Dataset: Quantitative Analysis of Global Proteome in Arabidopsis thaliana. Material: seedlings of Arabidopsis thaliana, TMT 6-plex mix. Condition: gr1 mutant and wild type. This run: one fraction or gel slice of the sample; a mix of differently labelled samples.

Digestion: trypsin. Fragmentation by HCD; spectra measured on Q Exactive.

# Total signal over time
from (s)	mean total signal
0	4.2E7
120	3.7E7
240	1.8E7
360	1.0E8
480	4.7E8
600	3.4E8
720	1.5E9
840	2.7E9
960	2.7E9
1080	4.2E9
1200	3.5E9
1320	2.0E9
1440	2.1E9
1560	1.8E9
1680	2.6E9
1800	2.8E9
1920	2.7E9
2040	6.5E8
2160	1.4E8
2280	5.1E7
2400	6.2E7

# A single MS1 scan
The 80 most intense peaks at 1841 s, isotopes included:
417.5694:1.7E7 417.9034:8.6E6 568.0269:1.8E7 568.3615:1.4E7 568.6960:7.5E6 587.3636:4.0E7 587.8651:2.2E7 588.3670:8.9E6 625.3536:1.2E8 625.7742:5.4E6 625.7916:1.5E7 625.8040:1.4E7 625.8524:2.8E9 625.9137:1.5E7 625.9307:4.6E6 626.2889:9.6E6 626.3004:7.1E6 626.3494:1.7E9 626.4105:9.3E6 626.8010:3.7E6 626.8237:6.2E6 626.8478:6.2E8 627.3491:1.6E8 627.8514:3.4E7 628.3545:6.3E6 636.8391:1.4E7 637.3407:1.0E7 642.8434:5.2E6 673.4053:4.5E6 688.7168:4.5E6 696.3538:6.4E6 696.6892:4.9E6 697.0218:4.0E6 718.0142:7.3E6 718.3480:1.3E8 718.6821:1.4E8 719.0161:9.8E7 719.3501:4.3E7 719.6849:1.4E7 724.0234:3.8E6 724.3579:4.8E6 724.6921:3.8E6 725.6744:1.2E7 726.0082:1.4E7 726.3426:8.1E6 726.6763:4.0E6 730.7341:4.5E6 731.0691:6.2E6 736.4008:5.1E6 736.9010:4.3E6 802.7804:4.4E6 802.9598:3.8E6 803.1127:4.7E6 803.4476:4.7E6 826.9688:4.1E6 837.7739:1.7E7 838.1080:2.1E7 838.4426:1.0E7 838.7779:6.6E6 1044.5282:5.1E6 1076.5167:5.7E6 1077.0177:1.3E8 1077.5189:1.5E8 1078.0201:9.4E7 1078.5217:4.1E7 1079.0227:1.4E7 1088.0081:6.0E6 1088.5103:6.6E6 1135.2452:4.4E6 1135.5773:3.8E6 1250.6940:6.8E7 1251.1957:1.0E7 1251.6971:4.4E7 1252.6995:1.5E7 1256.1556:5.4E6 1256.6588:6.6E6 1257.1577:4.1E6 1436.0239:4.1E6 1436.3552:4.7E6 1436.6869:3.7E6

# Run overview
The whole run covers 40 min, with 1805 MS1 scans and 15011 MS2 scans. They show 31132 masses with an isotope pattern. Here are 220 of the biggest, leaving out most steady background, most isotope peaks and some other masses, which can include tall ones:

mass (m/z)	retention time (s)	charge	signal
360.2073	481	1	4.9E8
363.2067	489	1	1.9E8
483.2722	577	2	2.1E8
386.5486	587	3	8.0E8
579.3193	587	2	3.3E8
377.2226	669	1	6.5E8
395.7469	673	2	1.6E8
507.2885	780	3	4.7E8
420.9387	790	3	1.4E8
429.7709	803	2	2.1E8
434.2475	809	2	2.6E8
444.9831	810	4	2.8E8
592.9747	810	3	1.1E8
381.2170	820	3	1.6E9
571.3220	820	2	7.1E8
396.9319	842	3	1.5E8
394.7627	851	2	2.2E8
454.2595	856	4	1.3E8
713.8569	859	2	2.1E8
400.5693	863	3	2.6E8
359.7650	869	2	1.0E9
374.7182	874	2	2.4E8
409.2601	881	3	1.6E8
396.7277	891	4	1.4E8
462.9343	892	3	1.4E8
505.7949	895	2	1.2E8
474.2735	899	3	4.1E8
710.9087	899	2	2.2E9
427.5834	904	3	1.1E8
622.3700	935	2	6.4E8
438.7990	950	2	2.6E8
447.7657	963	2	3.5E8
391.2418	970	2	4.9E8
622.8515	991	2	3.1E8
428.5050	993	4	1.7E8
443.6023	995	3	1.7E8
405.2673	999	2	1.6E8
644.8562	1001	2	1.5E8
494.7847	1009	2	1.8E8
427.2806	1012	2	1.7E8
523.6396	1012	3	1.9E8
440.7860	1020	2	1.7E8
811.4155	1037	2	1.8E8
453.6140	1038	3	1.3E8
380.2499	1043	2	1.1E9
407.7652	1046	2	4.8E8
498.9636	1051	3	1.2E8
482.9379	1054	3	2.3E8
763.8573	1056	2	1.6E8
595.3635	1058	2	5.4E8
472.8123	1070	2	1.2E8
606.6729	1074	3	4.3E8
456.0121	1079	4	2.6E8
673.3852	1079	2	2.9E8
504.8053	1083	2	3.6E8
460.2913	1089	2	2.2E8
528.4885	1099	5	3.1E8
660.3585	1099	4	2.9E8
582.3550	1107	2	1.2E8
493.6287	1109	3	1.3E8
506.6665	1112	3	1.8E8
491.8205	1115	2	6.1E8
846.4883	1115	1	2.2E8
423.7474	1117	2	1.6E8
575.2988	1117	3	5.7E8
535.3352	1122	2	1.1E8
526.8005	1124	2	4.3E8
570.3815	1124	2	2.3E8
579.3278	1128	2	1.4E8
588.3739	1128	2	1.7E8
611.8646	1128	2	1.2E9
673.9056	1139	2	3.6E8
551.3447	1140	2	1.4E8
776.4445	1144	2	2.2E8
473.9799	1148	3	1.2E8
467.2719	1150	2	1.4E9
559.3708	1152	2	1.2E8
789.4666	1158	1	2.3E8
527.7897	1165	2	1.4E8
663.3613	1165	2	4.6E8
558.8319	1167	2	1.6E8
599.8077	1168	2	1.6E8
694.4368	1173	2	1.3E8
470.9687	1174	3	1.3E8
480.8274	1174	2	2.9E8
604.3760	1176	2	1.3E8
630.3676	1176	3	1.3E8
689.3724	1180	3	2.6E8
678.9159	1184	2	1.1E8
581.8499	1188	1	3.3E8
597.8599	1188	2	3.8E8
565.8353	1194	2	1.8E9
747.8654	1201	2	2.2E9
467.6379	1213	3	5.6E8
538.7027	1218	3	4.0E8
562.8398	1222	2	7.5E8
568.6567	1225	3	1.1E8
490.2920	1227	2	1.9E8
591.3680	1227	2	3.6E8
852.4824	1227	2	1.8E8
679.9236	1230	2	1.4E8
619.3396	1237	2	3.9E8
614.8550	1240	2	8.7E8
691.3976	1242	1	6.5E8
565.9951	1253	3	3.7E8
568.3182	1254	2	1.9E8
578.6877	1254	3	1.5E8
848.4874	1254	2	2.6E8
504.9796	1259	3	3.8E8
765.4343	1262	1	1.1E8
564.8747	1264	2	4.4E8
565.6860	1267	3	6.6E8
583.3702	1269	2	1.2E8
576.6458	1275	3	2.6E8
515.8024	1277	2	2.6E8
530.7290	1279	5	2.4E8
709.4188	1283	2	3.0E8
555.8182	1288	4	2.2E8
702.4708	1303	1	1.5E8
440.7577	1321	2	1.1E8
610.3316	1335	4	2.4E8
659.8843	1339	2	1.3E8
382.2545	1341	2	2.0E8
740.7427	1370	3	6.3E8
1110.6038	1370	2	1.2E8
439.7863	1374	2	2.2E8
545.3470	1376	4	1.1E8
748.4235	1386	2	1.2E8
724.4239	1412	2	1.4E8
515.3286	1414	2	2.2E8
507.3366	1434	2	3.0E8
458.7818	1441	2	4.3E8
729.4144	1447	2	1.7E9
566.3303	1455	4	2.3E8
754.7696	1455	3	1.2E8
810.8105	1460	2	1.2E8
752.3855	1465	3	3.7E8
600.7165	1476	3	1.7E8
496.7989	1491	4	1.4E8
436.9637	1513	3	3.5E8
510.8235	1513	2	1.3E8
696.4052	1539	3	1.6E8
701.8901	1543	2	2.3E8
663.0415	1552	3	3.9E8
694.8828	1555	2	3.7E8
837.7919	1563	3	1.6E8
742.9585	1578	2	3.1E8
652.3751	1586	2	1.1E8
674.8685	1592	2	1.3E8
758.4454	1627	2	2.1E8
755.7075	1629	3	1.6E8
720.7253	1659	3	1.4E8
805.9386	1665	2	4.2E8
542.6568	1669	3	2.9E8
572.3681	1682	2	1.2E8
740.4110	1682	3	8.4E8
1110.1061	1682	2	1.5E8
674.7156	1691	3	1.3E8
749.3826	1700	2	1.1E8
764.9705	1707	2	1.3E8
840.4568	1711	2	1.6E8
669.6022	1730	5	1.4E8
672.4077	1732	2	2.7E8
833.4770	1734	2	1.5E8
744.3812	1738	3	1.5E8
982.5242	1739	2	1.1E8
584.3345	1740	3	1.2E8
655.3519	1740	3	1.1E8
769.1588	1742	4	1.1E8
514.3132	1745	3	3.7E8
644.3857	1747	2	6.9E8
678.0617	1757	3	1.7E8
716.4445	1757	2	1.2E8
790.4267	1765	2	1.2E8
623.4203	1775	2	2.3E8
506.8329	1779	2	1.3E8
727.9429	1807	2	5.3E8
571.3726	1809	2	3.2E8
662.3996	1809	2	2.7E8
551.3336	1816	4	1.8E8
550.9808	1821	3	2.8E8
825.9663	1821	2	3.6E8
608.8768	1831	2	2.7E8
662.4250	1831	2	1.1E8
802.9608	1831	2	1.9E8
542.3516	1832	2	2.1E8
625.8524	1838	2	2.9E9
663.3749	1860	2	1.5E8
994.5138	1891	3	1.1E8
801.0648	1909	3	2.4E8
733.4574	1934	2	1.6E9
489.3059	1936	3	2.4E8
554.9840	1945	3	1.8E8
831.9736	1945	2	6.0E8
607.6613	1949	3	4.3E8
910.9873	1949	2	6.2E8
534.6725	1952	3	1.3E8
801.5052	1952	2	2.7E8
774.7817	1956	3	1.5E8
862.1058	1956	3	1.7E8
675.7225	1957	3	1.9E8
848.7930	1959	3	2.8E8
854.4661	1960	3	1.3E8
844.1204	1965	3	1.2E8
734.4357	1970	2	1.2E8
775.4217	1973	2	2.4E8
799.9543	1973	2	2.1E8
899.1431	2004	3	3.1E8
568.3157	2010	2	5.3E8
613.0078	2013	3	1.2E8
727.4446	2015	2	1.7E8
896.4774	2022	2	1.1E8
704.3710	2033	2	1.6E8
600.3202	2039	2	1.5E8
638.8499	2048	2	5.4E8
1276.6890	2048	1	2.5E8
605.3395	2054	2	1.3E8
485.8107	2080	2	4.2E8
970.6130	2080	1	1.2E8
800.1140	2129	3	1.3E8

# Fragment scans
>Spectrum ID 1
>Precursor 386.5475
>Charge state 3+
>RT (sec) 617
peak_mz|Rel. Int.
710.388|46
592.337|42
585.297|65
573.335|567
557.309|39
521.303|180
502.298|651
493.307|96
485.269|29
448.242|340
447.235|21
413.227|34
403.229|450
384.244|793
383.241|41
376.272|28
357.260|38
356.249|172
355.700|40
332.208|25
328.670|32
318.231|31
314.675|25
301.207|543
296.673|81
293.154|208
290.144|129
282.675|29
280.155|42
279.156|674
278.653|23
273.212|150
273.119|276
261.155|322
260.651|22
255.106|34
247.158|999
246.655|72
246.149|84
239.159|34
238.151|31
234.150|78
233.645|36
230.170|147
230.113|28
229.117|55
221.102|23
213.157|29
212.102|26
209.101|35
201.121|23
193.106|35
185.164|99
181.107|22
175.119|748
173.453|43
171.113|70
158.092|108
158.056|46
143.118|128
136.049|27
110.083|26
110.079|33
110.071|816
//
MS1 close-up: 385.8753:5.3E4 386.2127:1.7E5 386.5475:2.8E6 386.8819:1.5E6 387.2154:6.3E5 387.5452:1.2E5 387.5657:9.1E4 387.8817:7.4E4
Putative peptide: [TMT6plex]-AM[Oxidation]HAVIDR, 99%
Protein: Ribulose bisphosphate carboxylase large chain (rbcL, O03042)
Ions assigned: 175.119 -> y1; 290.144 -> y2; 403.229 -> y3; 502.298 -> y4; 573.335 -> y5; 710.388 -> y6; 355.700 -> y6 2+; 301.207 -> b1; 448.242 -> b2; 585.297 -> b3; 293.154 -> b3 2+; 328.670 -> b4 2+; 158.092 -> y1-NH3; 273.119 -> y2-NH3; 485.269 -> y4-NH3; 384.244 -> b2-CH4SO; 521.303 -> b3-CH4SO; 592.337 -> b4-CH4SO; 273.212 -> a1; 557.309 -> a3; 143.118 -> int AV-CO; 171.113 -> int AV; 181.107 -> int HA-CO; 185.164 -> int VI-CO; 201.121 -> int ID-CO; 209.101 -> int HA; 213.157 -> int VI; 229.117 -> int ID; 110.071 -> imm H; 230.170 -> whole tag

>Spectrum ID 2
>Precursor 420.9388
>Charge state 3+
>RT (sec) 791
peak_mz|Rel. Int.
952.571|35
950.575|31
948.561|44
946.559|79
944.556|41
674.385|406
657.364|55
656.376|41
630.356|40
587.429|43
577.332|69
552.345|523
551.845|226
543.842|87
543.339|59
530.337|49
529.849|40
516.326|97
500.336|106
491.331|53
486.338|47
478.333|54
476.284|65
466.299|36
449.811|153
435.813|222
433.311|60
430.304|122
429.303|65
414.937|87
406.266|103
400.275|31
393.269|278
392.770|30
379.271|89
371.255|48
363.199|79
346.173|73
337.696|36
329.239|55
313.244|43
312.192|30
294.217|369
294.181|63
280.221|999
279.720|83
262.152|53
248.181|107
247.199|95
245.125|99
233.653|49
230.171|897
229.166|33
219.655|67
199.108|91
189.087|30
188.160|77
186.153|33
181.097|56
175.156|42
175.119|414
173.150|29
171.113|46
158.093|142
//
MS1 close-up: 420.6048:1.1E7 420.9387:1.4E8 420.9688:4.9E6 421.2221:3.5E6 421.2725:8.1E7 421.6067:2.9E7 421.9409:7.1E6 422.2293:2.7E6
Putative peptide: [TMT6plex]-K[TMT6plex]PTITSR, 99%
Protein: Histone H2B.3 (At2g28720, Q9SI96) (or a close relative)
Ions assigned: 175.119 -> y1; 262.152 -> y2; 363.199 -> y3; 476.284 -> y4; 577.332 -> y5; 674.385 -> y6; 337.696 -> y6 2+; 587.429 -> b1; 294.217 -> b1 2+; 393.269 -> b3 2+; 449.811 -> b4 2+; 500.336 -> b5 2+; 158.093 -> y1-NH3; 245.125 -> y2-NH3; 346.173 -> y3-NH3; 656.376 -> y6-H2O; 657.364 -> y6-NH3; 491.331 -> b5-H2O 2+; 414.937 -> prec-H2O 3+; 294.181 -> int PTI-H2O; 312.192 -> int PTI; 230.171 -> whole tag

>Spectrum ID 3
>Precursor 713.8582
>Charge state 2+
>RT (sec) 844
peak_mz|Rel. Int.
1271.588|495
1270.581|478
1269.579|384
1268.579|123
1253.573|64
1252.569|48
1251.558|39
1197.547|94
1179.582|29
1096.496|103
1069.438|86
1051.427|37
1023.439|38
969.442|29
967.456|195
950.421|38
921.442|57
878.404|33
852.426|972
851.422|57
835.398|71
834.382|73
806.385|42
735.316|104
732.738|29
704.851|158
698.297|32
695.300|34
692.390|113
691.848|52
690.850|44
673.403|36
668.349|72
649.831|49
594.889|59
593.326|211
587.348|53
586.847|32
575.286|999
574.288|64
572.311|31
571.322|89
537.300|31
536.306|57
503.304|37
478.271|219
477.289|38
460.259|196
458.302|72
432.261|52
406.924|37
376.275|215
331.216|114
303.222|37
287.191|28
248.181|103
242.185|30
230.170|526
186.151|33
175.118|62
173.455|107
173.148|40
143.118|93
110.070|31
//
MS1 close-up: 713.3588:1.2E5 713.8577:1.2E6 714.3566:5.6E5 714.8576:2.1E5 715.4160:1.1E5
Putative peptide: [TMT6plex]-TEDC[Carbamidomethyl]VGC[Carbamidomethyl]K[TMT6plex], 99%
Protein: Photosystem I iron-sulfur center (psaC, P62090)
Ions assigned: 376.275 -> y1; 536.306 -> y2; 593.326 -> y3; 692.390 -> y4; 852.426 -> y5; 967.456 -> y6; 1096.496 -> y7; 331.216 -> b1; 460.259 -> b2; 575.286 -> b3; 735.316 -> b4; 834.382 -> b5; 1051.427 -> b7; 835.398 -> y5-NH3; 950.421 -> y6-NH3; 303.222 -> a1; 432.261 -> a2; 806.385 -> a5; 1023.439 -> a7; 704.851 -> prec-H2O 2+; 230.170 -> whole tag

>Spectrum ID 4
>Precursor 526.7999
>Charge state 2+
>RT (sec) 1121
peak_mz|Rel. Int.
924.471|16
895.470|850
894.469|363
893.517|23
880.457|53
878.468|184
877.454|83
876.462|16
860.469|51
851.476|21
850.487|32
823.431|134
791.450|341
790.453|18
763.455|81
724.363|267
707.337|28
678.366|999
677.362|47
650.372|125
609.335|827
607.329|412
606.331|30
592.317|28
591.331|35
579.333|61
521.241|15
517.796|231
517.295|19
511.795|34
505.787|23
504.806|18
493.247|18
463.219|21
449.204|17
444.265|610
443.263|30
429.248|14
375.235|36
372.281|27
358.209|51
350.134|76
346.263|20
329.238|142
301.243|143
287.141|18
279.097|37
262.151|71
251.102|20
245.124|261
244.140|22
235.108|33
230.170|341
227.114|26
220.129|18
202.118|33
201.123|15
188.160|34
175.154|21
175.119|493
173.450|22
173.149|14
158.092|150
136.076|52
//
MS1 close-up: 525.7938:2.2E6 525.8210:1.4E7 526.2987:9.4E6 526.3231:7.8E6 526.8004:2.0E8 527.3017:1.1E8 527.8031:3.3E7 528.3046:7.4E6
Putative peptide: [TMT6plex]-VDYAISR, 99%
Protein: Ferredoxin--NADP reductase, leaf isozyme 2, chloroplastic (LFNR2, Q8W493)
Ions assigned: 175.119 -> y1; 262.151 -> y2; 375.235 -> y3; 609.335 -> y5; 724.363 -> y6; 329.238 -> b1; 444.265 -> b2; 607.329 -> b3; 678.366 -> b4; 791.450 -> b5; 158.092 -> y1-NH3; 244.140 -> y2-H2O; 245.124 -> y2-NH3; 358.209 -> y3-NH3; 429.248 -> y4-NH3; 591.331 -> y5-H2O; 707.337 -> y6-NH3; 860.469 -> b6-H2O; 301.243 -> a1; 579.333 -> a3; 650.372 -> a4; 763.455 -> a5; 517.796 -> prec-H2O 2+; 201.123 -> int IS; 235.108 -> int YA; 251.102 -> int DY-CO; 279.097 -> int DY; 350.134 -> int DYA; 463.219 -> int DYAI; 136.076 -> imm Y; 230.170 -> whole tag

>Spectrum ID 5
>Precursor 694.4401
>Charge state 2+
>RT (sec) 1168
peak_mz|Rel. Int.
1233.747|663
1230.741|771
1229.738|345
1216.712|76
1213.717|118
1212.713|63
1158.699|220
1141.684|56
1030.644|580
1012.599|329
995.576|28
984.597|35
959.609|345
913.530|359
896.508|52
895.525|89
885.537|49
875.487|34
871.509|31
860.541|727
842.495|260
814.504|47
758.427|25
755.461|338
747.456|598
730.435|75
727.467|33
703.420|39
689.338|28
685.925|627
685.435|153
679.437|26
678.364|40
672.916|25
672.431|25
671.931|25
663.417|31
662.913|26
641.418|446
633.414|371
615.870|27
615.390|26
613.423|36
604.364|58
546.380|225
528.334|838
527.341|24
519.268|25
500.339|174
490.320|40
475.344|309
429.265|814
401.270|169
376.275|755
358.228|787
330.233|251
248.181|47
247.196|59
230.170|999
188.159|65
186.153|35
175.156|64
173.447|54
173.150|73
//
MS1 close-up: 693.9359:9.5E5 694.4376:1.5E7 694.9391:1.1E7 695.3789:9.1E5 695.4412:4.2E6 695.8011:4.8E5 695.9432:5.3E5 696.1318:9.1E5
Putative peptide: [TMT6plex]-QAVLNSAVK[TMT6plex], 99%
Protein: Thylakoid lumenal 16.5 kDa protein, chloroplastic (At4g02530, O22773)
Ions assigned: 376.275 -> y1; 475.344 -> y2; 546.380 -> y3; 633.414 -> y4; 747.456 -> y5; 860.541 -> y6; 959.609 -> y7; 1030.644 -> y8; 358.228 -> b1; 429.265 -> b2; 528.334 -> b3; 641.418 -> b4; 755.461 -> b5; 842.495 -> b6; 913.530 -> b7; 1012.599 -> b8; 730.435 -> y5-NH3; 895.525 -> b7-H2O; 896.508 -> b7-NH3; 995.576 -> b8-NH3; 330.233 -> a1; 401.270 -> a2; 500.339 -> a3; 613.423 -> a4; 727.467 -> a5; 814.504 -> a6; 885.537 -> a7; 984.597 -> a8; 685.435 -> prec-H2O 2+; 685.925 -> prec-NH3 2+; 230.170 -> whole tag

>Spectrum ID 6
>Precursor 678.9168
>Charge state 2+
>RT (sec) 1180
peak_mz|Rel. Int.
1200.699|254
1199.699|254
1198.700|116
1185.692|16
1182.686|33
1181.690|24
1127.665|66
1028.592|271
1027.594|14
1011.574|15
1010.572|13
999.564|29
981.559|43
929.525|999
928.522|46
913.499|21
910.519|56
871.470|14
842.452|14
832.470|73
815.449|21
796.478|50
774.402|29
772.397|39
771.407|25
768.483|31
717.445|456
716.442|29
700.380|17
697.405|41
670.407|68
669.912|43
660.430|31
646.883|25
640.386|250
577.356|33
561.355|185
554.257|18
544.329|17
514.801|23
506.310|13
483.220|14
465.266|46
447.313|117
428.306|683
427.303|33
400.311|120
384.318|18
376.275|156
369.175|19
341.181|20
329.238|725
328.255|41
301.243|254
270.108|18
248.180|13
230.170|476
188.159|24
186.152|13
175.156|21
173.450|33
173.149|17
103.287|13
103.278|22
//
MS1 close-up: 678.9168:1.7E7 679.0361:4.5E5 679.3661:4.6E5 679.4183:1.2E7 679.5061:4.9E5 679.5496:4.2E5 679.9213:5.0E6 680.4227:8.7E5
Putative peptide: [TMT6plex]-VVPDGVNAK[TMT6plex], 99%
Protein: Large ribosomal subunit protein uL16z (RPL10A, Q93VT9)
Ions assigned: 376.275 -> y1; 447.313 -> y2; 561.355 -> y3; 660.430 -> y4; 717.445 -> y5; 832.470 -> y6; 929.525 -> y7; 465.266 -> y7 2+; 1028.592 -> y8; 514.801 -> y8 2+; 329.238 -> b1; 428.306 -> b2; 640.386 -> b4; 697.405 -> b5; 796.478 -> b6; 910.519 -> b7; 981.559 -> b8; 544.329 -> y3-NH3; 815.449 -> y6-NH3; 1011.574 -> y8-NH3; 301.243 -> a1; 400.311 -> a2; 768.483 -> a6; 669.912 -> prec-H2O 2+; 670.407 -> prec-NH3 2+; 270.108 -> int PDG; 369.175 -> int VPDG; 483.220 -> int PDGVN; 554.257 -> int PDGVNA; 230.170 -> whole tag

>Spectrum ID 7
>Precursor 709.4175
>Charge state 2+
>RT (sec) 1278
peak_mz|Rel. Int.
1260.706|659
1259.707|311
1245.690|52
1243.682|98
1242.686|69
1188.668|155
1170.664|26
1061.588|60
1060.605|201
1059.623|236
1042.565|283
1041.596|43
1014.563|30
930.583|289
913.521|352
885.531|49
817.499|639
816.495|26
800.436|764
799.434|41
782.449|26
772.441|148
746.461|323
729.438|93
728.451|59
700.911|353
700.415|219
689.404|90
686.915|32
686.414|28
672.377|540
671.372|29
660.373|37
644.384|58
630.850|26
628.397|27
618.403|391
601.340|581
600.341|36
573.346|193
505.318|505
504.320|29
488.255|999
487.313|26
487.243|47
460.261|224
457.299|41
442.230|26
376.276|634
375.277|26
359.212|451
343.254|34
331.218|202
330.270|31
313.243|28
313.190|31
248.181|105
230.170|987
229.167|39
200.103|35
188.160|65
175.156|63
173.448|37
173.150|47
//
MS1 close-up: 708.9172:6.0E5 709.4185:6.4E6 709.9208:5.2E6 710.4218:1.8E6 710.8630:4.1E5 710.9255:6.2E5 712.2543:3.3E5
Putative peptide: [TMT6plex]-EEIAQIEK[TMT6plex], 99%
Protein: Glycine dehydrogenase (decarboxylating) 1, mitochondrial (GLDP1, Q94B78)
Ions assigned: 376.276 -> y1; 505.318 -> y2; 618.403 -> y3; 746.461 -> y4; 817.499 -> y5; 930.583 -> y6; 1059.623 -> y7; 359.212 -> b1; 488.255 -> b2; 601.340 -> b3; 672.377 -> b4; 800.436 -> b5; 913.521 -> b6; 1042.565 -> b7; 487.313 -> y2-H2O; 728.451 -> y4-H2O; 729.438 -> y4-NH3; 331.218 -> a1; 460.261 -> a2; 573.346 -> a3; 644.384 -> a4; 772.441 -> a5; 1014.563 -> a7; 700.415 -> prec-H2O 2+; 700.911 -> prec-NH3 2+; 200.103 -> int AQ; 313.190 -> int IAQ; 442.230 -> int EIAQ; 230.170 -> whole tag

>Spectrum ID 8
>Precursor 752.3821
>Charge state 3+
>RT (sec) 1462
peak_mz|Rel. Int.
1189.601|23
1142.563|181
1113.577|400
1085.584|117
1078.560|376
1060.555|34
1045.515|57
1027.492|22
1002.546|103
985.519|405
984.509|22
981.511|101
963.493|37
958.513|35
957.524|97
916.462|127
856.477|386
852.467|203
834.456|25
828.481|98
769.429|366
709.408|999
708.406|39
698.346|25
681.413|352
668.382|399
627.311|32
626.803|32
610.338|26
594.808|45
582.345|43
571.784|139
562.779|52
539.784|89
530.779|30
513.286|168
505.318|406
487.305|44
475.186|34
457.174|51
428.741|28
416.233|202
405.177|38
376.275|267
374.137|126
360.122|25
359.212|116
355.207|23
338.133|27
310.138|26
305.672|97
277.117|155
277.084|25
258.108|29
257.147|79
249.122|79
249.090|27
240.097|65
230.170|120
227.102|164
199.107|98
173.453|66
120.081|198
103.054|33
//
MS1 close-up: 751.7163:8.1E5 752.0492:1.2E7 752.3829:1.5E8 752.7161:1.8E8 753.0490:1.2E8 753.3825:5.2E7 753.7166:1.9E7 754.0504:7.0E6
Putative peptide: [TMT6plex]-EGPPVFEQPEM[Oxidation]TYEK[TMT6plex], 99%
Protein: Ribulose bisphosphate carboxylase/oxygenase activase, chloroplastic (RCA, P10896)
Ions assigned: 376.275 -> y1; 505.318 -> y2; 668.382 -> y3; 769.429 -> y4; 916.462 -> y5; 1045.515 -> y6; 1142.563 -> y7; 571.784 -> y7 2+; 359.212 -> b1; 416.233 -> b2; 513.286 -> b3; 610.338 -> b4; 709.408 -> b5; 856.477 -> b6; 985.519 -> b7; 1113.577 -> b8; 487.305 -> y2-H2O; 852.467 -> y5-CH4SO; 981.511 -> y6-CH4SO; 1027.492 -> y6-H2O; 1078.560 -> y7-CH4SO; 539.784 -> y7-CH4SO 2+; 562.779 -> y7-H2O 2+; 626.803 -> y8-H2O 2+; 582.345 -> a4; 681.413 -> a5; 828.481 -> a6; 957.524 -> a7; 1085.584 -> a8; 199.107 -> int PE-CO; 227.102 -> int PE; 240.097 -> int EQ-H2O; 249.090 -> int M[Oxidation]T; 249.122 -> int FE-CO; 258.108 -> int EQ; 277.084 -> int EM[Oxidation]; 277.117 -> int FE; 374.137 -> int PEM[Oxidation]; 405.177 -> int FEQ; 475.186 -> int PEM[Oxidation]T; 698.346 -> int PPVFEQ; 120.081 -> imm F; 230.170 -> whole tag

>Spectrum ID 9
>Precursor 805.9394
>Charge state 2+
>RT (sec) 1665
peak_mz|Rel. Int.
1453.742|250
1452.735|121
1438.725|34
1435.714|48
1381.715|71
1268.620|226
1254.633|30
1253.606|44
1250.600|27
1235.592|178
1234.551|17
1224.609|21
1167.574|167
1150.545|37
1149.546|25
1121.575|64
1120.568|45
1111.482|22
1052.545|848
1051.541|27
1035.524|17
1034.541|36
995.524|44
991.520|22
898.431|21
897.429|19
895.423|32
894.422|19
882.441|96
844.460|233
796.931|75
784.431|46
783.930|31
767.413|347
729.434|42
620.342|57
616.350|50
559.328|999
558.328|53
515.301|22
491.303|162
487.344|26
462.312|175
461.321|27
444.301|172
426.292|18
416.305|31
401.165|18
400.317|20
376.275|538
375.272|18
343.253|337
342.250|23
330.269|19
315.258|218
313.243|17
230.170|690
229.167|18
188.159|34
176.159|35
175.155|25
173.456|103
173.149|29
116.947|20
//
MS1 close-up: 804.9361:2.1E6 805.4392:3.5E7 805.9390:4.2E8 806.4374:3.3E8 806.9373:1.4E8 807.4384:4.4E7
Putative peptide: [TMT6plex]-ITN[Deamidated]GLDFEDK[TMT6plex], 99%
Protein: Chlorophyll a-b binding protein CP26, chloroplastic (LHCB5, Q9XF89)
Ions assigned: 376.275 -> y1; 491.303 -> y2; 620.342 -> y3; 767.413 -> y4; 882.441 -> y5; 995.524 -> y6; 1052.545 -> y7; 1167.574 -> y8; 1268.620 -> y9; 343.253 -> b1; 444.301 -> b2; 559.328 -> b3; 616.350 -> b4; 729.434 -> b5; 844.460 -> b6; 991.520 -> b7; 1120.568 -> b8; 1235.592 -> b9; 1034.541 -> y7-H2O; 1035.524 -> y7-NH3; 1150.545 -> y8-NH3; 1250.600 -> y9-H2O; 426.292 -> b2-H2O; 315.258 -> a1; 416.305 -> a2; 796.931 -> prec-H2O 2+; 401.165 -> int N[Deamidated]GLD; 230.170 -> whole tag

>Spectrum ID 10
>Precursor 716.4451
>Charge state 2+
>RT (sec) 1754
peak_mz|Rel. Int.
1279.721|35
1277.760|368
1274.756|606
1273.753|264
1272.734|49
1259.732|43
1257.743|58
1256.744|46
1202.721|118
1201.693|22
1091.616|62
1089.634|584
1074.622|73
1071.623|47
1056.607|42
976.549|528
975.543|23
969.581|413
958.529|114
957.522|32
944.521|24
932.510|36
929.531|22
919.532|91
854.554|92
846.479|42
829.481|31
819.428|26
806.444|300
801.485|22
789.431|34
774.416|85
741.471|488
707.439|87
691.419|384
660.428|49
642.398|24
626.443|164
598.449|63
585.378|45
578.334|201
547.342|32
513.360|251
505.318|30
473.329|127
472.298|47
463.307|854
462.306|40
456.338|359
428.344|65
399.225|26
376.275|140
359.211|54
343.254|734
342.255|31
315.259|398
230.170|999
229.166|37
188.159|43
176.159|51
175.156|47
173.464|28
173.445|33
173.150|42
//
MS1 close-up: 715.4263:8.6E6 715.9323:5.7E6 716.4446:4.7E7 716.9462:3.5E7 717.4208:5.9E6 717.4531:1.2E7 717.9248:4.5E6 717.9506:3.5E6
Putative peptide: [TMT6plex]-IIGIDIDSK[TMT6plex], 99%
Protein: Alcohol dehydrogenase class-3 (ADH2, Q96533)
Ions assigned: 376.275 -> y1; 463.307 -> y2; 578.334 -> y3; 691.419 -> y4; 806.444 -> y5; 919.532 -> y6; 976.549 -> y7; 1089.634 -> y8; 343.254 -> b1; 456.338 -> b2; 513.360 -> b3; 626.443 -> b4; 741.471 -> b5; 854.554 -> b6; 969.581 -> b7; 1056.607 -> b8; 1071.623 -> y8-H2O; 315.259 -> a1; 428.344 -> a2; 598.449 -> a4; 707.439 -> prec-H2O 2+; 399.225 -> int IGID; 230.170 -> whole tag

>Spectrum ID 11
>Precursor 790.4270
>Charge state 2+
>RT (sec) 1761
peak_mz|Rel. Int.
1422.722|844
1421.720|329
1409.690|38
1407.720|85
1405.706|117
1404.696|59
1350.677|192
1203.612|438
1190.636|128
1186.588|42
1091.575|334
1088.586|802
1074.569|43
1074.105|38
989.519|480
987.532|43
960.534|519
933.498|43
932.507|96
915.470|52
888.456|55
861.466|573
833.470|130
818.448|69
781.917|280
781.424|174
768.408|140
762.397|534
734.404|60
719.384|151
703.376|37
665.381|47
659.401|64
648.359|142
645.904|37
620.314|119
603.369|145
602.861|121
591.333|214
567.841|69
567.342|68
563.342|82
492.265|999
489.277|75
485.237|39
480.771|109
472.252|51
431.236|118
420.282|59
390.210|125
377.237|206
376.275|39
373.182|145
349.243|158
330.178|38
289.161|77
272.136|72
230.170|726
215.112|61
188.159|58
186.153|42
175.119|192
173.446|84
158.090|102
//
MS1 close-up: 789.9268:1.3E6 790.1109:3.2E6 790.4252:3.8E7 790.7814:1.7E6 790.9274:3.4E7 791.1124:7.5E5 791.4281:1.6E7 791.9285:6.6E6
Putative peptide: [TMT6plex]-FDVGNVVMVTGGR, 99%
Protein: Small ribosomal subunit protein eS4z (RPS4A, Q93VH9) (or a close relative)
Ions assigned: 175.119 -> y1; 289.161 -> y3; 390.210 -> y4; 489.277 -> y5; 620.314 -> y6; 719.384 -> y7; 818.448 -> y8; 989.519 -> y10; 1088.586 -> y11; 1203.612 -> y12; 377.237 -> b1; 492.265 -> b2; 591.333 -> b3; 648.359 -> b4; 762.397 -> b5; 861.466 -> b6; 960.534 -> b7; 1091.575 -> b8; 1190.636 -> b9; 158.090 -> y1-NH3; 215.112 -> y2-NH3; 272.136 -> y3-NH3; 373.182 -> y4-NH3; 472.252 -> y5-NH3; 915.470 -> y9-NH3; 1186.588 -> y12-NH3; 349.243 -> a1; 563.342 -> a3; 734.404 -> a5; 833.470 -> a6; 781.424 -> prec-H2O 2+; 781.917 -> prec-NH3 2+; 230.170 -> whole tag

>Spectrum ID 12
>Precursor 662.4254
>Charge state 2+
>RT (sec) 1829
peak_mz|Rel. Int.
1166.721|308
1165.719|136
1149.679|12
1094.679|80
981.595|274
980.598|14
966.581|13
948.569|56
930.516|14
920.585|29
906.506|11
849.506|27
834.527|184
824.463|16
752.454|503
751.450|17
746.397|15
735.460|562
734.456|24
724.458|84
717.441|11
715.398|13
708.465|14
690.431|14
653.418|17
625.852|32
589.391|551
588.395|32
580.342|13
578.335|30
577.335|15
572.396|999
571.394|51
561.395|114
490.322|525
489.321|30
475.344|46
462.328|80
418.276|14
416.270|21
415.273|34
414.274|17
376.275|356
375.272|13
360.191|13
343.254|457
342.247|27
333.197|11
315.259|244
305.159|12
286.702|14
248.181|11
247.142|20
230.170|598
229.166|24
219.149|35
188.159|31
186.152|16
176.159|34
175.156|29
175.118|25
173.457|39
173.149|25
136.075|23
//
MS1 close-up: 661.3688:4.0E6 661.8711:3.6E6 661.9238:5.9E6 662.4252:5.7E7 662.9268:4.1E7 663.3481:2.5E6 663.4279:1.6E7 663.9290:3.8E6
Putative peptide: [TMT6plex]-LFVYPVK[TMT6plex], 99%
Protein: hypothetical protein (AN1_LOCUS6189, A0A654EN28)
Ions assigned: 376.275 -> y1; 475.344 -> y2; 572.396 -> y3; 735.460 -> y4; 834.527 -> y5; 981.595 -> y6; 343.254 -> b1; 490.322 -> b2; 589.391 -> b3; 752.454 -> b4; 849.506 -> b5; 948.569 -> b6; 315.259 -> a1; 462.328 -> a2; 561.395 -> a3; 724.458 -> a4; 920.585 -> a6; 653.418 -> prec-H2O 2+; 219.149 -> int FV-CO; 247.142 -> int FV; 360.191 -> int VYP; 136.075 -> imm Y; 230.170 -> whole tag

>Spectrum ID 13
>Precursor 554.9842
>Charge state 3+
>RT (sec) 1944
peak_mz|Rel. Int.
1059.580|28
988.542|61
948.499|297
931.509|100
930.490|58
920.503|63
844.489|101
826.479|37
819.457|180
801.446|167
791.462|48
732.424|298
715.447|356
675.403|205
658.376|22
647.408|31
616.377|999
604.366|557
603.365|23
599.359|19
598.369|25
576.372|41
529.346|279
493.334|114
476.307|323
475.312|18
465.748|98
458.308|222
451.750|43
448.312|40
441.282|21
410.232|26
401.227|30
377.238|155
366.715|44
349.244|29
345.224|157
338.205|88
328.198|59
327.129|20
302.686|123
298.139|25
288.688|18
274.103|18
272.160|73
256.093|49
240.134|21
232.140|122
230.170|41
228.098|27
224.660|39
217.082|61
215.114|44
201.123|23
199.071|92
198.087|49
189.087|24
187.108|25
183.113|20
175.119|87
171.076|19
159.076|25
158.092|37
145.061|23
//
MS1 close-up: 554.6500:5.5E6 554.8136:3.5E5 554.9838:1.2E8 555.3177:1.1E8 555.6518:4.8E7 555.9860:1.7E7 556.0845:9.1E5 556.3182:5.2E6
Putative peptide: [TMT6plex]-FVQAGSEVSALLGR, 99%
Protein: ATP synthase subunit beta, chloroplastic (atpB, P19366)
Ions assigned: 175.119 -> y1; 232.140 -> y2; 345.224 -> y3; 458.308 -> y4; 529.346 -> y5; 616.377 -> y6; 715.447 -> y7; 844.489 -> y8; 988.542 -> y10; 1059.580 -> y11; 377.238 -> b1; 476.307 -> b2; 604.366 -> b3; 675.403 -> b4; 732.424 -> b5; 819.457 -> b6; 948.499 -> b7; 158.092 -> y1-NH3; 215.114 -> y2-NH3; 328.198 -> y3-NH3; 441.282 -> y4-NH3; 598.369 -> y6-H2O; 826.479 -> y8-H2O; 658.376 -> b4-NH3; 801.446 -> b6-H2O; 930.490 -> b7-H2O; 349.244 -> a1; 448.312 -> a2; 576.372 -> a3; 647.408 -> a4; 791.462 -> a6; 920.503 -> a7; 145.061 -> int GS; 159.076 -> int SA; 187.108 -> int VS; 189.087 -> int SE-CO; 199.071 -> int SE-H2O; 217.082 -> int SE; 256.093 -> int GSE-H2O; 272.160 -> int SAL; 274.103 -> int GSE; 230.170 -> whole tag

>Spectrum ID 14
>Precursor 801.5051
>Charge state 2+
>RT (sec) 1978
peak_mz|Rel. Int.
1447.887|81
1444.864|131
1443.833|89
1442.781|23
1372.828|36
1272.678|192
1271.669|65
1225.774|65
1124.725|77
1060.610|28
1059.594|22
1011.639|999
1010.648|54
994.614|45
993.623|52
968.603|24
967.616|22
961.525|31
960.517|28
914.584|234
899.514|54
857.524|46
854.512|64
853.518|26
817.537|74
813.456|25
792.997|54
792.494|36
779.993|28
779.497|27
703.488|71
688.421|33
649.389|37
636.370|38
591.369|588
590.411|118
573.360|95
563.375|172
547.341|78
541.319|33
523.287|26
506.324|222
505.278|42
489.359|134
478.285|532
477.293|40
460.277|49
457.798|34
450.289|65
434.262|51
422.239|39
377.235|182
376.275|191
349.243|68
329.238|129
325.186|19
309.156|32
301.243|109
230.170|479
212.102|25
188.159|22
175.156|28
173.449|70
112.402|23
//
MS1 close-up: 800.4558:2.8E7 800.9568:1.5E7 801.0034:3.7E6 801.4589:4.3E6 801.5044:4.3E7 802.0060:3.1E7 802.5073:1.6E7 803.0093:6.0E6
Putative peptide: [TMT6plex]-FTLPPNLTLK[TMT6plex], 99%
Protein: (S)-2-hydroxy-acid oxidase (AT9943_LOCUS11023, A0A7G2EKV9) (or a close relative)
Ions assigned: 376.275 -> y1; 489.359 -> y2; 590.411 -> y3; 703.488 -> y4; 817.537 -> y5; 914.584 -> y6; 457.798 -> y6 2+; 1011.639 -> y7; 506.324 -> y7 2+; 1124.725 -> y8; 1225.774 -> y9; 377.235 -> b1; 478.285 -> b2; 591.369 -> b3; 688.421 -> b4; 899.514 -> b6; 993.623 -> y7-H2O; 994.614 -> y7-NH3; 460.277 -> b2-H2O; 573.360 -> b3-H2O; 349.243 -> a1; 450.289 -> a2; 563.375 -> a3; 792.494 -> prec-H2O 2+; 792.997 -> prec-NH3 2+; 212.102 -> int PN; 309.156 -> int PPN; 325.186 -> int PNL; 422.239 -> int LPPN; 523.287 -> int PPNLT; 636.370 -> int PPNLTL; 230.170 -> whole tag

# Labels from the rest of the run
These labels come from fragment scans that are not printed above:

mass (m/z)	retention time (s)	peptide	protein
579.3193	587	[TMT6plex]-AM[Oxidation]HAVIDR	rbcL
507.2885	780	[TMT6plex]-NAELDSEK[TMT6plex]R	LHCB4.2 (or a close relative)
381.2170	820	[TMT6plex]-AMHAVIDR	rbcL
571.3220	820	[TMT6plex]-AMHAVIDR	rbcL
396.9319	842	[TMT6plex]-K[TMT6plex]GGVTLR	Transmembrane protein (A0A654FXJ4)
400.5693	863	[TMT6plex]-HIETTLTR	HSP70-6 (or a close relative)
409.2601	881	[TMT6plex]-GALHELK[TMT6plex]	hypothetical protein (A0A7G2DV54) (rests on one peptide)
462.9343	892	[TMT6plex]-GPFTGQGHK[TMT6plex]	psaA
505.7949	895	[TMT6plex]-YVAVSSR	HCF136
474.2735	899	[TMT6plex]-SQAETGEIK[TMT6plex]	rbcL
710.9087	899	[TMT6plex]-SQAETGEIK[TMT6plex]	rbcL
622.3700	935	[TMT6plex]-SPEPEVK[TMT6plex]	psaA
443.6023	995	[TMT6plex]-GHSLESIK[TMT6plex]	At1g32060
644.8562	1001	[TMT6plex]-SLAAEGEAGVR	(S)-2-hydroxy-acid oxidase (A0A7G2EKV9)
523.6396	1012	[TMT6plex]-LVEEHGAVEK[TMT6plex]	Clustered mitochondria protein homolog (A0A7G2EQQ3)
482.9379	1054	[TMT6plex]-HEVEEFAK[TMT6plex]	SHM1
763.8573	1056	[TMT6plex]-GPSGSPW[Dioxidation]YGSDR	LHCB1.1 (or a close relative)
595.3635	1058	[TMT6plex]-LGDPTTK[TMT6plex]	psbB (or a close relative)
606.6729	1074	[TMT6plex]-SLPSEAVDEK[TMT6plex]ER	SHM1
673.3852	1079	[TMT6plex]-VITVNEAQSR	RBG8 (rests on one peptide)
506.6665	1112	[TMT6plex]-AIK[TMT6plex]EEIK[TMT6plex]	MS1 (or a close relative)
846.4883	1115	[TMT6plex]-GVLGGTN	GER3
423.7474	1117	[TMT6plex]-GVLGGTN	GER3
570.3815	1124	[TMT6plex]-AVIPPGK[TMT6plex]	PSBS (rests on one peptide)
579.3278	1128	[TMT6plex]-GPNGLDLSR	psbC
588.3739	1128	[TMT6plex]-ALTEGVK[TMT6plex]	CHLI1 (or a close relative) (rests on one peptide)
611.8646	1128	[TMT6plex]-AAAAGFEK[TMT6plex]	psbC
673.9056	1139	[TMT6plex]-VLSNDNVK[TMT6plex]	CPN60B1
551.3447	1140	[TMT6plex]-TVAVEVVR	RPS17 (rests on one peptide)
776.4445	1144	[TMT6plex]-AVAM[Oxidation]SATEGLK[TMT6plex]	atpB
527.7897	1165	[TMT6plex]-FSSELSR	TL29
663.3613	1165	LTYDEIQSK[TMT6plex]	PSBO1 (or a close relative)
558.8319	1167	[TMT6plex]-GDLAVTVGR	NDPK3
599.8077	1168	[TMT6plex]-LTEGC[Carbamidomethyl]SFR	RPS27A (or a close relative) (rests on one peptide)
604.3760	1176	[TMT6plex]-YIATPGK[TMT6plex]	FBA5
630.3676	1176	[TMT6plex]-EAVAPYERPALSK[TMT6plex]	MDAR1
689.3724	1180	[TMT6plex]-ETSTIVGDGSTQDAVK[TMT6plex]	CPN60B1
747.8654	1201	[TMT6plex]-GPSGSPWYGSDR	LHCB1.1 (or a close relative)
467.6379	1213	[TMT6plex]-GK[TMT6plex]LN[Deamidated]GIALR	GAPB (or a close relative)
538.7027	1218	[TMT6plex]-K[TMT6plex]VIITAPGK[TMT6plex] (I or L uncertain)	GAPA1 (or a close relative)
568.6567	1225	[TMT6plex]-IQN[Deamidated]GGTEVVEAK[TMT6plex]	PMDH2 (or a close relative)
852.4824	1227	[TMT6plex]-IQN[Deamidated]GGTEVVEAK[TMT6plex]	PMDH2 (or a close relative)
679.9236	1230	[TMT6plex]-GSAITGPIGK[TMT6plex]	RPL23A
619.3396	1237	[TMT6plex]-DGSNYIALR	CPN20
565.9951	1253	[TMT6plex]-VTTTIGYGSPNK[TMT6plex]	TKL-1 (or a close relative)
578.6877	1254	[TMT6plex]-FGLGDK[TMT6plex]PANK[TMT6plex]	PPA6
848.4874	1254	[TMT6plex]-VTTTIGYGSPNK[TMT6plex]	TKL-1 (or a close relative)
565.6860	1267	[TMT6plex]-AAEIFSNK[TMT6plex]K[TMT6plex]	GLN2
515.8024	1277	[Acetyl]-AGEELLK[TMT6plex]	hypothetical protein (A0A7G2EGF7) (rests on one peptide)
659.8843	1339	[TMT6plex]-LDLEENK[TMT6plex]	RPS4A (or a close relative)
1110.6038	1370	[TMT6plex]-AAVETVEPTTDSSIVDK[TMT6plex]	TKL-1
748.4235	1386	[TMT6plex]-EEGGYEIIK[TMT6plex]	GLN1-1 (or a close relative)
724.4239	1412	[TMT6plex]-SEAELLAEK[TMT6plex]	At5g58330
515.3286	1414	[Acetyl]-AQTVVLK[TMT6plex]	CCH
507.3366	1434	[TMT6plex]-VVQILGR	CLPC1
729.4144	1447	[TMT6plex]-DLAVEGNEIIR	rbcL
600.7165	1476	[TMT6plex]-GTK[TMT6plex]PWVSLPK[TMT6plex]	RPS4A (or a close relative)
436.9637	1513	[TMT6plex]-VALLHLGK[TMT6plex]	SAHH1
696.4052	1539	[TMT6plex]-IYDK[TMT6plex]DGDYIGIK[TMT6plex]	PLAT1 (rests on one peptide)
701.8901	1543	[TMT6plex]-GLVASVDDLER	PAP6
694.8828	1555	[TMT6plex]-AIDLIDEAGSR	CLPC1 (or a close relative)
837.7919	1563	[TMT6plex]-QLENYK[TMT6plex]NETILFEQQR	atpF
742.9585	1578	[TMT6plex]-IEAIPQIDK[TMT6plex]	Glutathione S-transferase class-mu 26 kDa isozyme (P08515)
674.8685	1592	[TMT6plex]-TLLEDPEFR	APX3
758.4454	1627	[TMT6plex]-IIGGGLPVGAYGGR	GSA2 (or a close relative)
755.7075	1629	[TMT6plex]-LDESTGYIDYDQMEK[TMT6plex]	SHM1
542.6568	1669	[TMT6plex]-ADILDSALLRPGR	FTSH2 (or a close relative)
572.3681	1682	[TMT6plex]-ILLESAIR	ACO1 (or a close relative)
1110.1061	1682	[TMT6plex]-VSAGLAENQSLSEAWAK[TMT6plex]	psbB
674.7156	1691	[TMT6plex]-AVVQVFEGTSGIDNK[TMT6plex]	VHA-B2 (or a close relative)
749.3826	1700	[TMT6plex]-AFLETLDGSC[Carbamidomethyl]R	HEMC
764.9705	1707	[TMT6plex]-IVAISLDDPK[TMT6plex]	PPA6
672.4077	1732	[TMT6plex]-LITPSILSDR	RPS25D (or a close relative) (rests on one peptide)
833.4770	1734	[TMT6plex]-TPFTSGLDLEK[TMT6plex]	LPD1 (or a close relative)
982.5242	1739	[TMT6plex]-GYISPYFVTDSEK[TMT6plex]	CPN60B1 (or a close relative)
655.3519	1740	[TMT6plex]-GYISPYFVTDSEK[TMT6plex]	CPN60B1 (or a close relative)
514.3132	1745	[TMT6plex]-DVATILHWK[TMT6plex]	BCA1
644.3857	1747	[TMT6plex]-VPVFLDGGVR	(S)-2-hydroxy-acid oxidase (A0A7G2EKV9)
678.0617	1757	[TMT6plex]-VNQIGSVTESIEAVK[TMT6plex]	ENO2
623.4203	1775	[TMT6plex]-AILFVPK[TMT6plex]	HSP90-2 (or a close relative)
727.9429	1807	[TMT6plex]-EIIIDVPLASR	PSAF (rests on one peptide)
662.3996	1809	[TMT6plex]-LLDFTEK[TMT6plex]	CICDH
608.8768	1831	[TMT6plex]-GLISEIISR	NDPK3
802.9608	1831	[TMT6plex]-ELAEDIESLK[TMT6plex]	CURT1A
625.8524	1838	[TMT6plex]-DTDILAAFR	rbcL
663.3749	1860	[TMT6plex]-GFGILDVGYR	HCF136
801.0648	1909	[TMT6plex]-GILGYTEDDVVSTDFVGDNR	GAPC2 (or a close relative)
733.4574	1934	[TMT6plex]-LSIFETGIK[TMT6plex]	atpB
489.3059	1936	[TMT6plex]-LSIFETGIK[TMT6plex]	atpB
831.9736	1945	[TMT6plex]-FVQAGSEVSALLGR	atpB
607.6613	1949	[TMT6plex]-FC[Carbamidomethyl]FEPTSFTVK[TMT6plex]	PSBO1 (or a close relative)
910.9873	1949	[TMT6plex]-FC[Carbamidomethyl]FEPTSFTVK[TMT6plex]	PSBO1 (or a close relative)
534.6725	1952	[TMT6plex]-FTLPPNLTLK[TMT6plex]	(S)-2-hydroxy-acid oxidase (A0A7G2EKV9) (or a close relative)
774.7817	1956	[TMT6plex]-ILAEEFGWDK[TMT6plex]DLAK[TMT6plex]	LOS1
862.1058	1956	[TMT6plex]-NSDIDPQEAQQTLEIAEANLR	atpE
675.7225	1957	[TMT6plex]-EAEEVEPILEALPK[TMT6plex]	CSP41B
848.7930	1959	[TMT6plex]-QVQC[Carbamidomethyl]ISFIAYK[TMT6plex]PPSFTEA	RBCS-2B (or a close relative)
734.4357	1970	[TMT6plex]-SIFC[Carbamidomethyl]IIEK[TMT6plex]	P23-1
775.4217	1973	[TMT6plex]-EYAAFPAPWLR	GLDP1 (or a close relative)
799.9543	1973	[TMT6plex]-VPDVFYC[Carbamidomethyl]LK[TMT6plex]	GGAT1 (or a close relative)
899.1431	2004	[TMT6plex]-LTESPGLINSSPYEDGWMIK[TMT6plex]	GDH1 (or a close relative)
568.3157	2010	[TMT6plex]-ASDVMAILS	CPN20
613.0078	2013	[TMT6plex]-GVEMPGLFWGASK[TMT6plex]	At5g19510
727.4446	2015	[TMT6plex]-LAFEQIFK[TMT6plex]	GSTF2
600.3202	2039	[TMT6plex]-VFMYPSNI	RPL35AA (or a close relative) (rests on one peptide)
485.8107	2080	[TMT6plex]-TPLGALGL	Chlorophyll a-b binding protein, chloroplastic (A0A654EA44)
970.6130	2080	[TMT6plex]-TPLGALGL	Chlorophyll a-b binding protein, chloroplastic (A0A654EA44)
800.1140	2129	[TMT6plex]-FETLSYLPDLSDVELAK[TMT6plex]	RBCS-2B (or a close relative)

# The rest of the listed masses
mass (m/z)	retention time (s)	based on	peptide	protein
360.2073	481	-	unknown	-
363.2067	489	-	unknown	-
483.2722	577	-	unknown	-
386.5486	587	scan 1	[TMT6plex]-AM[Oxidation]HAVIDR	rbcL
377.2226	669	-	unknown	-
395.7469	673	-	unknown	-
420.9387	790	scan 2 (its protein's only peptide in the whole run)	[TMT6plex]-K[TMT6plex]PTITSR	At2g28720 (or a close relative) (rests on one peptide)
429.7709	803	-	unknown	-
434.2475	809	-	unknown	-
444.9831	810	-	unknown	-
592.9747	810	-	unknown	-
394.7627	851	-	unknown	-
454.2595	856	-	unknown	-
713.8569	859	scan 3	[TMT6plex]-TEDC[Carbamidomethyl]VGC[Carbamidomethyl]K[TMT6plex]	psaC
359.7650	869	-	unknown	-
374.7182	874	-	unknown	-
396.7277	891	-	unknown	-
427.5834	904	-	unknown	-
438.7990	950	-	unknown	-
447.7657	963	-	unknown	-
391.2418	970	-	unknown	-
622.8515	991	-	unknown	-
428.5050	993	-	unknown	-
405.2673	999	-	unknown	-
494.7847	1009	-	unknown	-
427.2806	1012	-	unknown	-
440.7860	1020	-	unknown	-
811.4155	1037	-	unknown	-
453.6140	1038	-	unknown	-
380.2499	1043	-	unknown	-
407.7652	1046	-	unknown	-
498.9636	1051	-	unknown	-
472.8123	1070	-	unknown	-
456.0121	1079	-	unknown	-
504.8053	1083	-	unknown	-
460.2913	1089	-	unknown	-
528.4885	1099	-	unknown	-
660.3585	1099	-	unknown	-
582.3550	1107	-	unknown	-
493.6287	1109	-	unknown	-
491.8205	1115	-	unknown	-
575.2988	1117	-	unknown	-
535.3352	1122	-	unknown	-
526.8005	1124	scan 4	[TMT6plex]-VDYAISR	LFNR2
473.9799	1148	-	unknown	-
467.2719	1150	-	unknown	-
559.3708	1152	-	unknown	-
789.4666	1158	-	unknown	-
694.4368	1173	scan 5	[TMT6plex]-QAVLNSAVK[TMT6plex]	At4g02530
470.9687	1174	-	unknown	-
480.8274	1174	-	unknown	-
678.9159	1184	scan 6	[TMT6plex]-VVPDGVNAK[TMT6plex]	RPL10A
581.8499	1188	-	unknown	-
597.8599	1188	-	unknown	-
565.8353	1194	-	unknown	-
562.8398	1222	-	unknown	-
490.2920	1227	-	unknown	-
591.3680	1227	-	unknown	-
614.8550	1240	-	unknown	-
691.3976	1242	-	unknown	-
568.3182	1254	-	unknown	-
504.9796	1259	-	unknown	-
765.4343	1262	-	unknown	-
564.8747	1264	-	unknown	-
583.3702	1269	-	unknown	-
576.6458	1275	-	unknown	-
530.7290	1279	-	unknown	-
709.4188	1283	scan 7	[TMT6plex]-EEIAQIEK[TMT6plex]	GLDP1
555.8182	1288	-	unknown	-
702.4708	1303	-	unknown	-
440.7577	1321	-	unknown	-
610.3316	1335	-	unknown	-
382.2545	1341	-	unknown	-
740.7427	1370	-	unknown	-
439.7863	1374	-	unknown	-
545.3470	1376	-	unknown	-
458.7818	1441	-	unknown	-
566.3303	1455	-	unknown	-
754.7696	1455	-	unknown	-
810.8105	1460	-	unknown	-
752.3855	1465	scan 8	[TMT6plex]-EGPPVFEQPEM[Oxidation]TYEK[TMT6plex]	RCA
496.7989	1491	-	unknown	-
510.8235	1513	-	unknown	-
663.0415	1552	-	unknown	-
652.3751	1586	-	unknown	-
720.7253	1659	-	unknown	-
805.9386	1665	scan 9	[TMT6plex]-ITN[Deamidated]GLDFEDK[TMT6plex]	LHCB5
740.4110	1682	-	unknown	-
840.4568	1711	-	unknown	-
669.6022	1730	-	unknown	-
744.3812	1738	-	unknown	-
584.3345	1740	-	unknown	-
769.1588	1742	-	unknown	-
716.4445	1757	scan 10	[TMT6plex]-IIGIDIDSK[TMT6plex]	ADH2
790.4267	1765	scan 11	[TMT6plex]-FDVGNVVMVTGGR	RPS4A (or a close relative)
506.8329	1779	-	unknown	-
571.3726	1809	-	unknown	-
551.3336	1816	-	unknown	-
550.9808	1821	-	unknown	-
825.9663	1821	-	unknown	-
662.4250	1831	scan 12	[TMT6plex]-LFVYPVK[TMT6plex]	hypothetical protein (A0A654EN28)
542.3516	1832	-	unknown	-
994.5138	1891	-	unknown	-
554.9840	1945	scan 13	[TMT6plex]-FVQAGSEVSALLGR	atpB
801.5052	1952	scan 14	[TMT6plex]-FTLPPNLTLK[TMT6plex]	(S)-2-hydroxy-acid oxidase (A0A7G2EKV9) (or a close relative)
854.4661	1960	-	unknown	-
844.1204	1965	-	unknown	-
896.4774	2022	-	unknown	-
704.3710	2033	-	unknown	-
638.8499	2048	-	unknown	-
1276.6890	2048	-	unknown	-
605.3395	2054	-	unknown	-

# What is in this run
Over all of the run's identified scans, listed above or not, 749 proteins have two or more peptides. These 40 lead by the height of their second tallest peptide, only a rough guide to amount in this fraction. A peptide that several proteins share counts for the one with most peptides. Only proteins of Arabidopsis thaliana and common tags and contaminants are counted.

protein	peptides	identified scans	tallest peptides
Ribulose bisphosphate carboxylase large chain (rbcL, O03042)	21	78	2.9E9 2.2E9 1.7E9
ATP synthase subunit beta, chloroplastic (atpB, P19366)	8	26	1.6E9 6.0E8 2.2E8
Oxygen-evolving enhancer protein 1-1, chloroplastic (PSBO1, P23321) (or a close relative)	6	10	6.2E8 4.6E8 4.6E6
20 kDa chaperonin, chloroplastic (CPN20, O65282)	4	11	5.3E8 3.9E8 6.6E7
Chaperonin 60 subunit beta 1, chloroplastic (CPN60B1, P21240)	7	15	3.8E8 3.6E8 2.6E8
Chaperone protein ClpC1, chloroplastic (CLPC1, Q9FI56)	8	18	3.7E8 3.0E8 5.1E7
(S)-2-hydroxy-acid oxidase (AT9943_LOCUS11023, A0A7G2EKV9)	12	32	6.9E8 2.7E8 1.5E8
Glycine dehydrogenase (decarboxylating) 1, mitochondrial (GLDP1, Q94B78)	6	14	3.0E8 2.4E8 1.0E8
Serine hydroxymethyltransferase 1, mitochondrial (SHM1, Q9SZJ5)	10	20	4.3E8 2.3E8 1.6E8
Nucleoside diphosphate kinase III, chloroplastic/mitochondrial (NDPK3, O49203)	2	3	2.7E8 1.6E8
Photosystem II CP47 reaction center protein (psbB, P56777)	8	36	5.4E8 1.5E8 1.3E8
Photosystem II CP43 reaction center protein (psbC, P56778)	5	12	1.2E9 1.4E8 8.6E6
Photosystem I P700 chlorophyll a apoprotein A1 (psaA, P56766)	3	9	6.4E8 1.4E8 2.5E6
Ribulose bisphosphate carboxylase small subunit 2B, chloroplastic (RBCS-2B, P10797) (or a close relative)	7	16	2.8E8 1.3E8 2.1E7
Small ribosomal subunit protein eS4z (RPS4A, Q93VH9) (or a close relative)	3	10	1.7E8 1.3E8 1.2E8
Soluble inorganic pyrophosphatase 6, chloroplastic (PPA6, Q9LXC9)	3	5	1.5E8 1.3E8 6.4E6
Transketolase-1, chloroplastic (TKL-1, Q8RWV0)	15	26	3.7E8 1.2E8 1.0E8
Photosystem II stability/assembly factor HCF136, chloroplastic (HCF136, O82660)	5	9	1.5E8 1.2E8 9.6E7
5-methyltetrahydropteroyltriglutamate--homocysteine methyltransferase 1 (MS1, O50008) (or a close relative)	4	6	1.8E8 1.0E8 4.7E6
hypothetical protein (AN1_LOCUS6189, A0A654EN28)	5	12	1.1E8 9.6E7 2.6E6
Glutathione S-transferase class-mu 26 kDa isozyme (P08515, Schistosoma japonicum)	2	9	3.1E8 9.1E7
Oxygen-evolving enhancer protein 2-1, chloroplastic (PSBP1, Q42029)	6	27	8.9E7 8.3E7 7.5E7
Glyceraldehyde-3-phosphate dehydrogenase GAPB, chloroplastic (GAPB, P25857)	7	10	5.6E8 8.2E7 1.4E7
Triosephosphate isomerase, chloroplastic (TIM, Q9SKP6)	5	9	1.5E8 7.6E7 2.3E7
Ribulose bisphosphate carboxylase/oxygenase activase, chloroplastic (RCA, P10896)	13	25	3.7E8 7.5E7 4.2E7
Elongation factor 2 (LOS1, Q9ASR1)	6	12	1.5E8 7.5E7 9.1E6
V-type proton ATPase subunit B2 (VHA-B2, Q9SZN1) (or a close relative)	2	8	1.3E8 7.1E7
Glutamate-1-semialdehyde 2,1-aminomutase 2, chloroplastic (GSA2, Q42522)	2	6	2.1E8 6.5E7
Large ribosomal subunit protein uL16z (RPL10A, Q93VT9)	4	8	1.1E8 6.3E7 1.9E6
Large ribosomal subunit protein eL6z (RPL6A, Q9FZ76)	3	6	9.0E7 6.2E7 1.2E6
Protein disulfide-isomerase like 2-1 (PDIL2-1, O22263)	4	6	1.0E8 6.0E7 6.7E6
Chloroplast stem-loop binding protein of 41 kDa b, chloroplastic (CSP41B, Q9SA52)	5	10	1.9E8 5.9E7 9.5E6
Clustered mitochondria protein homolog (AT9943_LOCUS13402, A0A7G2EQQ3)	6	9	1.9E8 5.8E7 3.9E7
Elongation factor Tu, chloroplastic (TUFA, P17745)	5	10	9.0E7 5.5E7 2.3E7
V-type proton ATPase subunit C (VHA-C, Q9SDS7)	4	6	8.5E7 5.4E7 3.7E7
Germin-like protein subfamily 3 member 1 (GLP1, P94040)	2	5	7.6E7 5.4E7
ATP synthase subunit b, chloroplastic (atpF, P56759)	2	6	1.6E8 5.3E7
Heat shock 70 kDa protein 1 (HSP70-1, P22953)	9	13	7.9E7 5.2E7 2.3E7
L-ascorbate peroxidase 3 (APX3, Q42564)	4	7	1.3E8 5.0E7 3.0E6
Ferredoxin--NADP reductase, leaf isozyme 1, chloroplastic (LFNR1, Q9FKW6)	4	6	6.7E7 5.0E7 2.5E7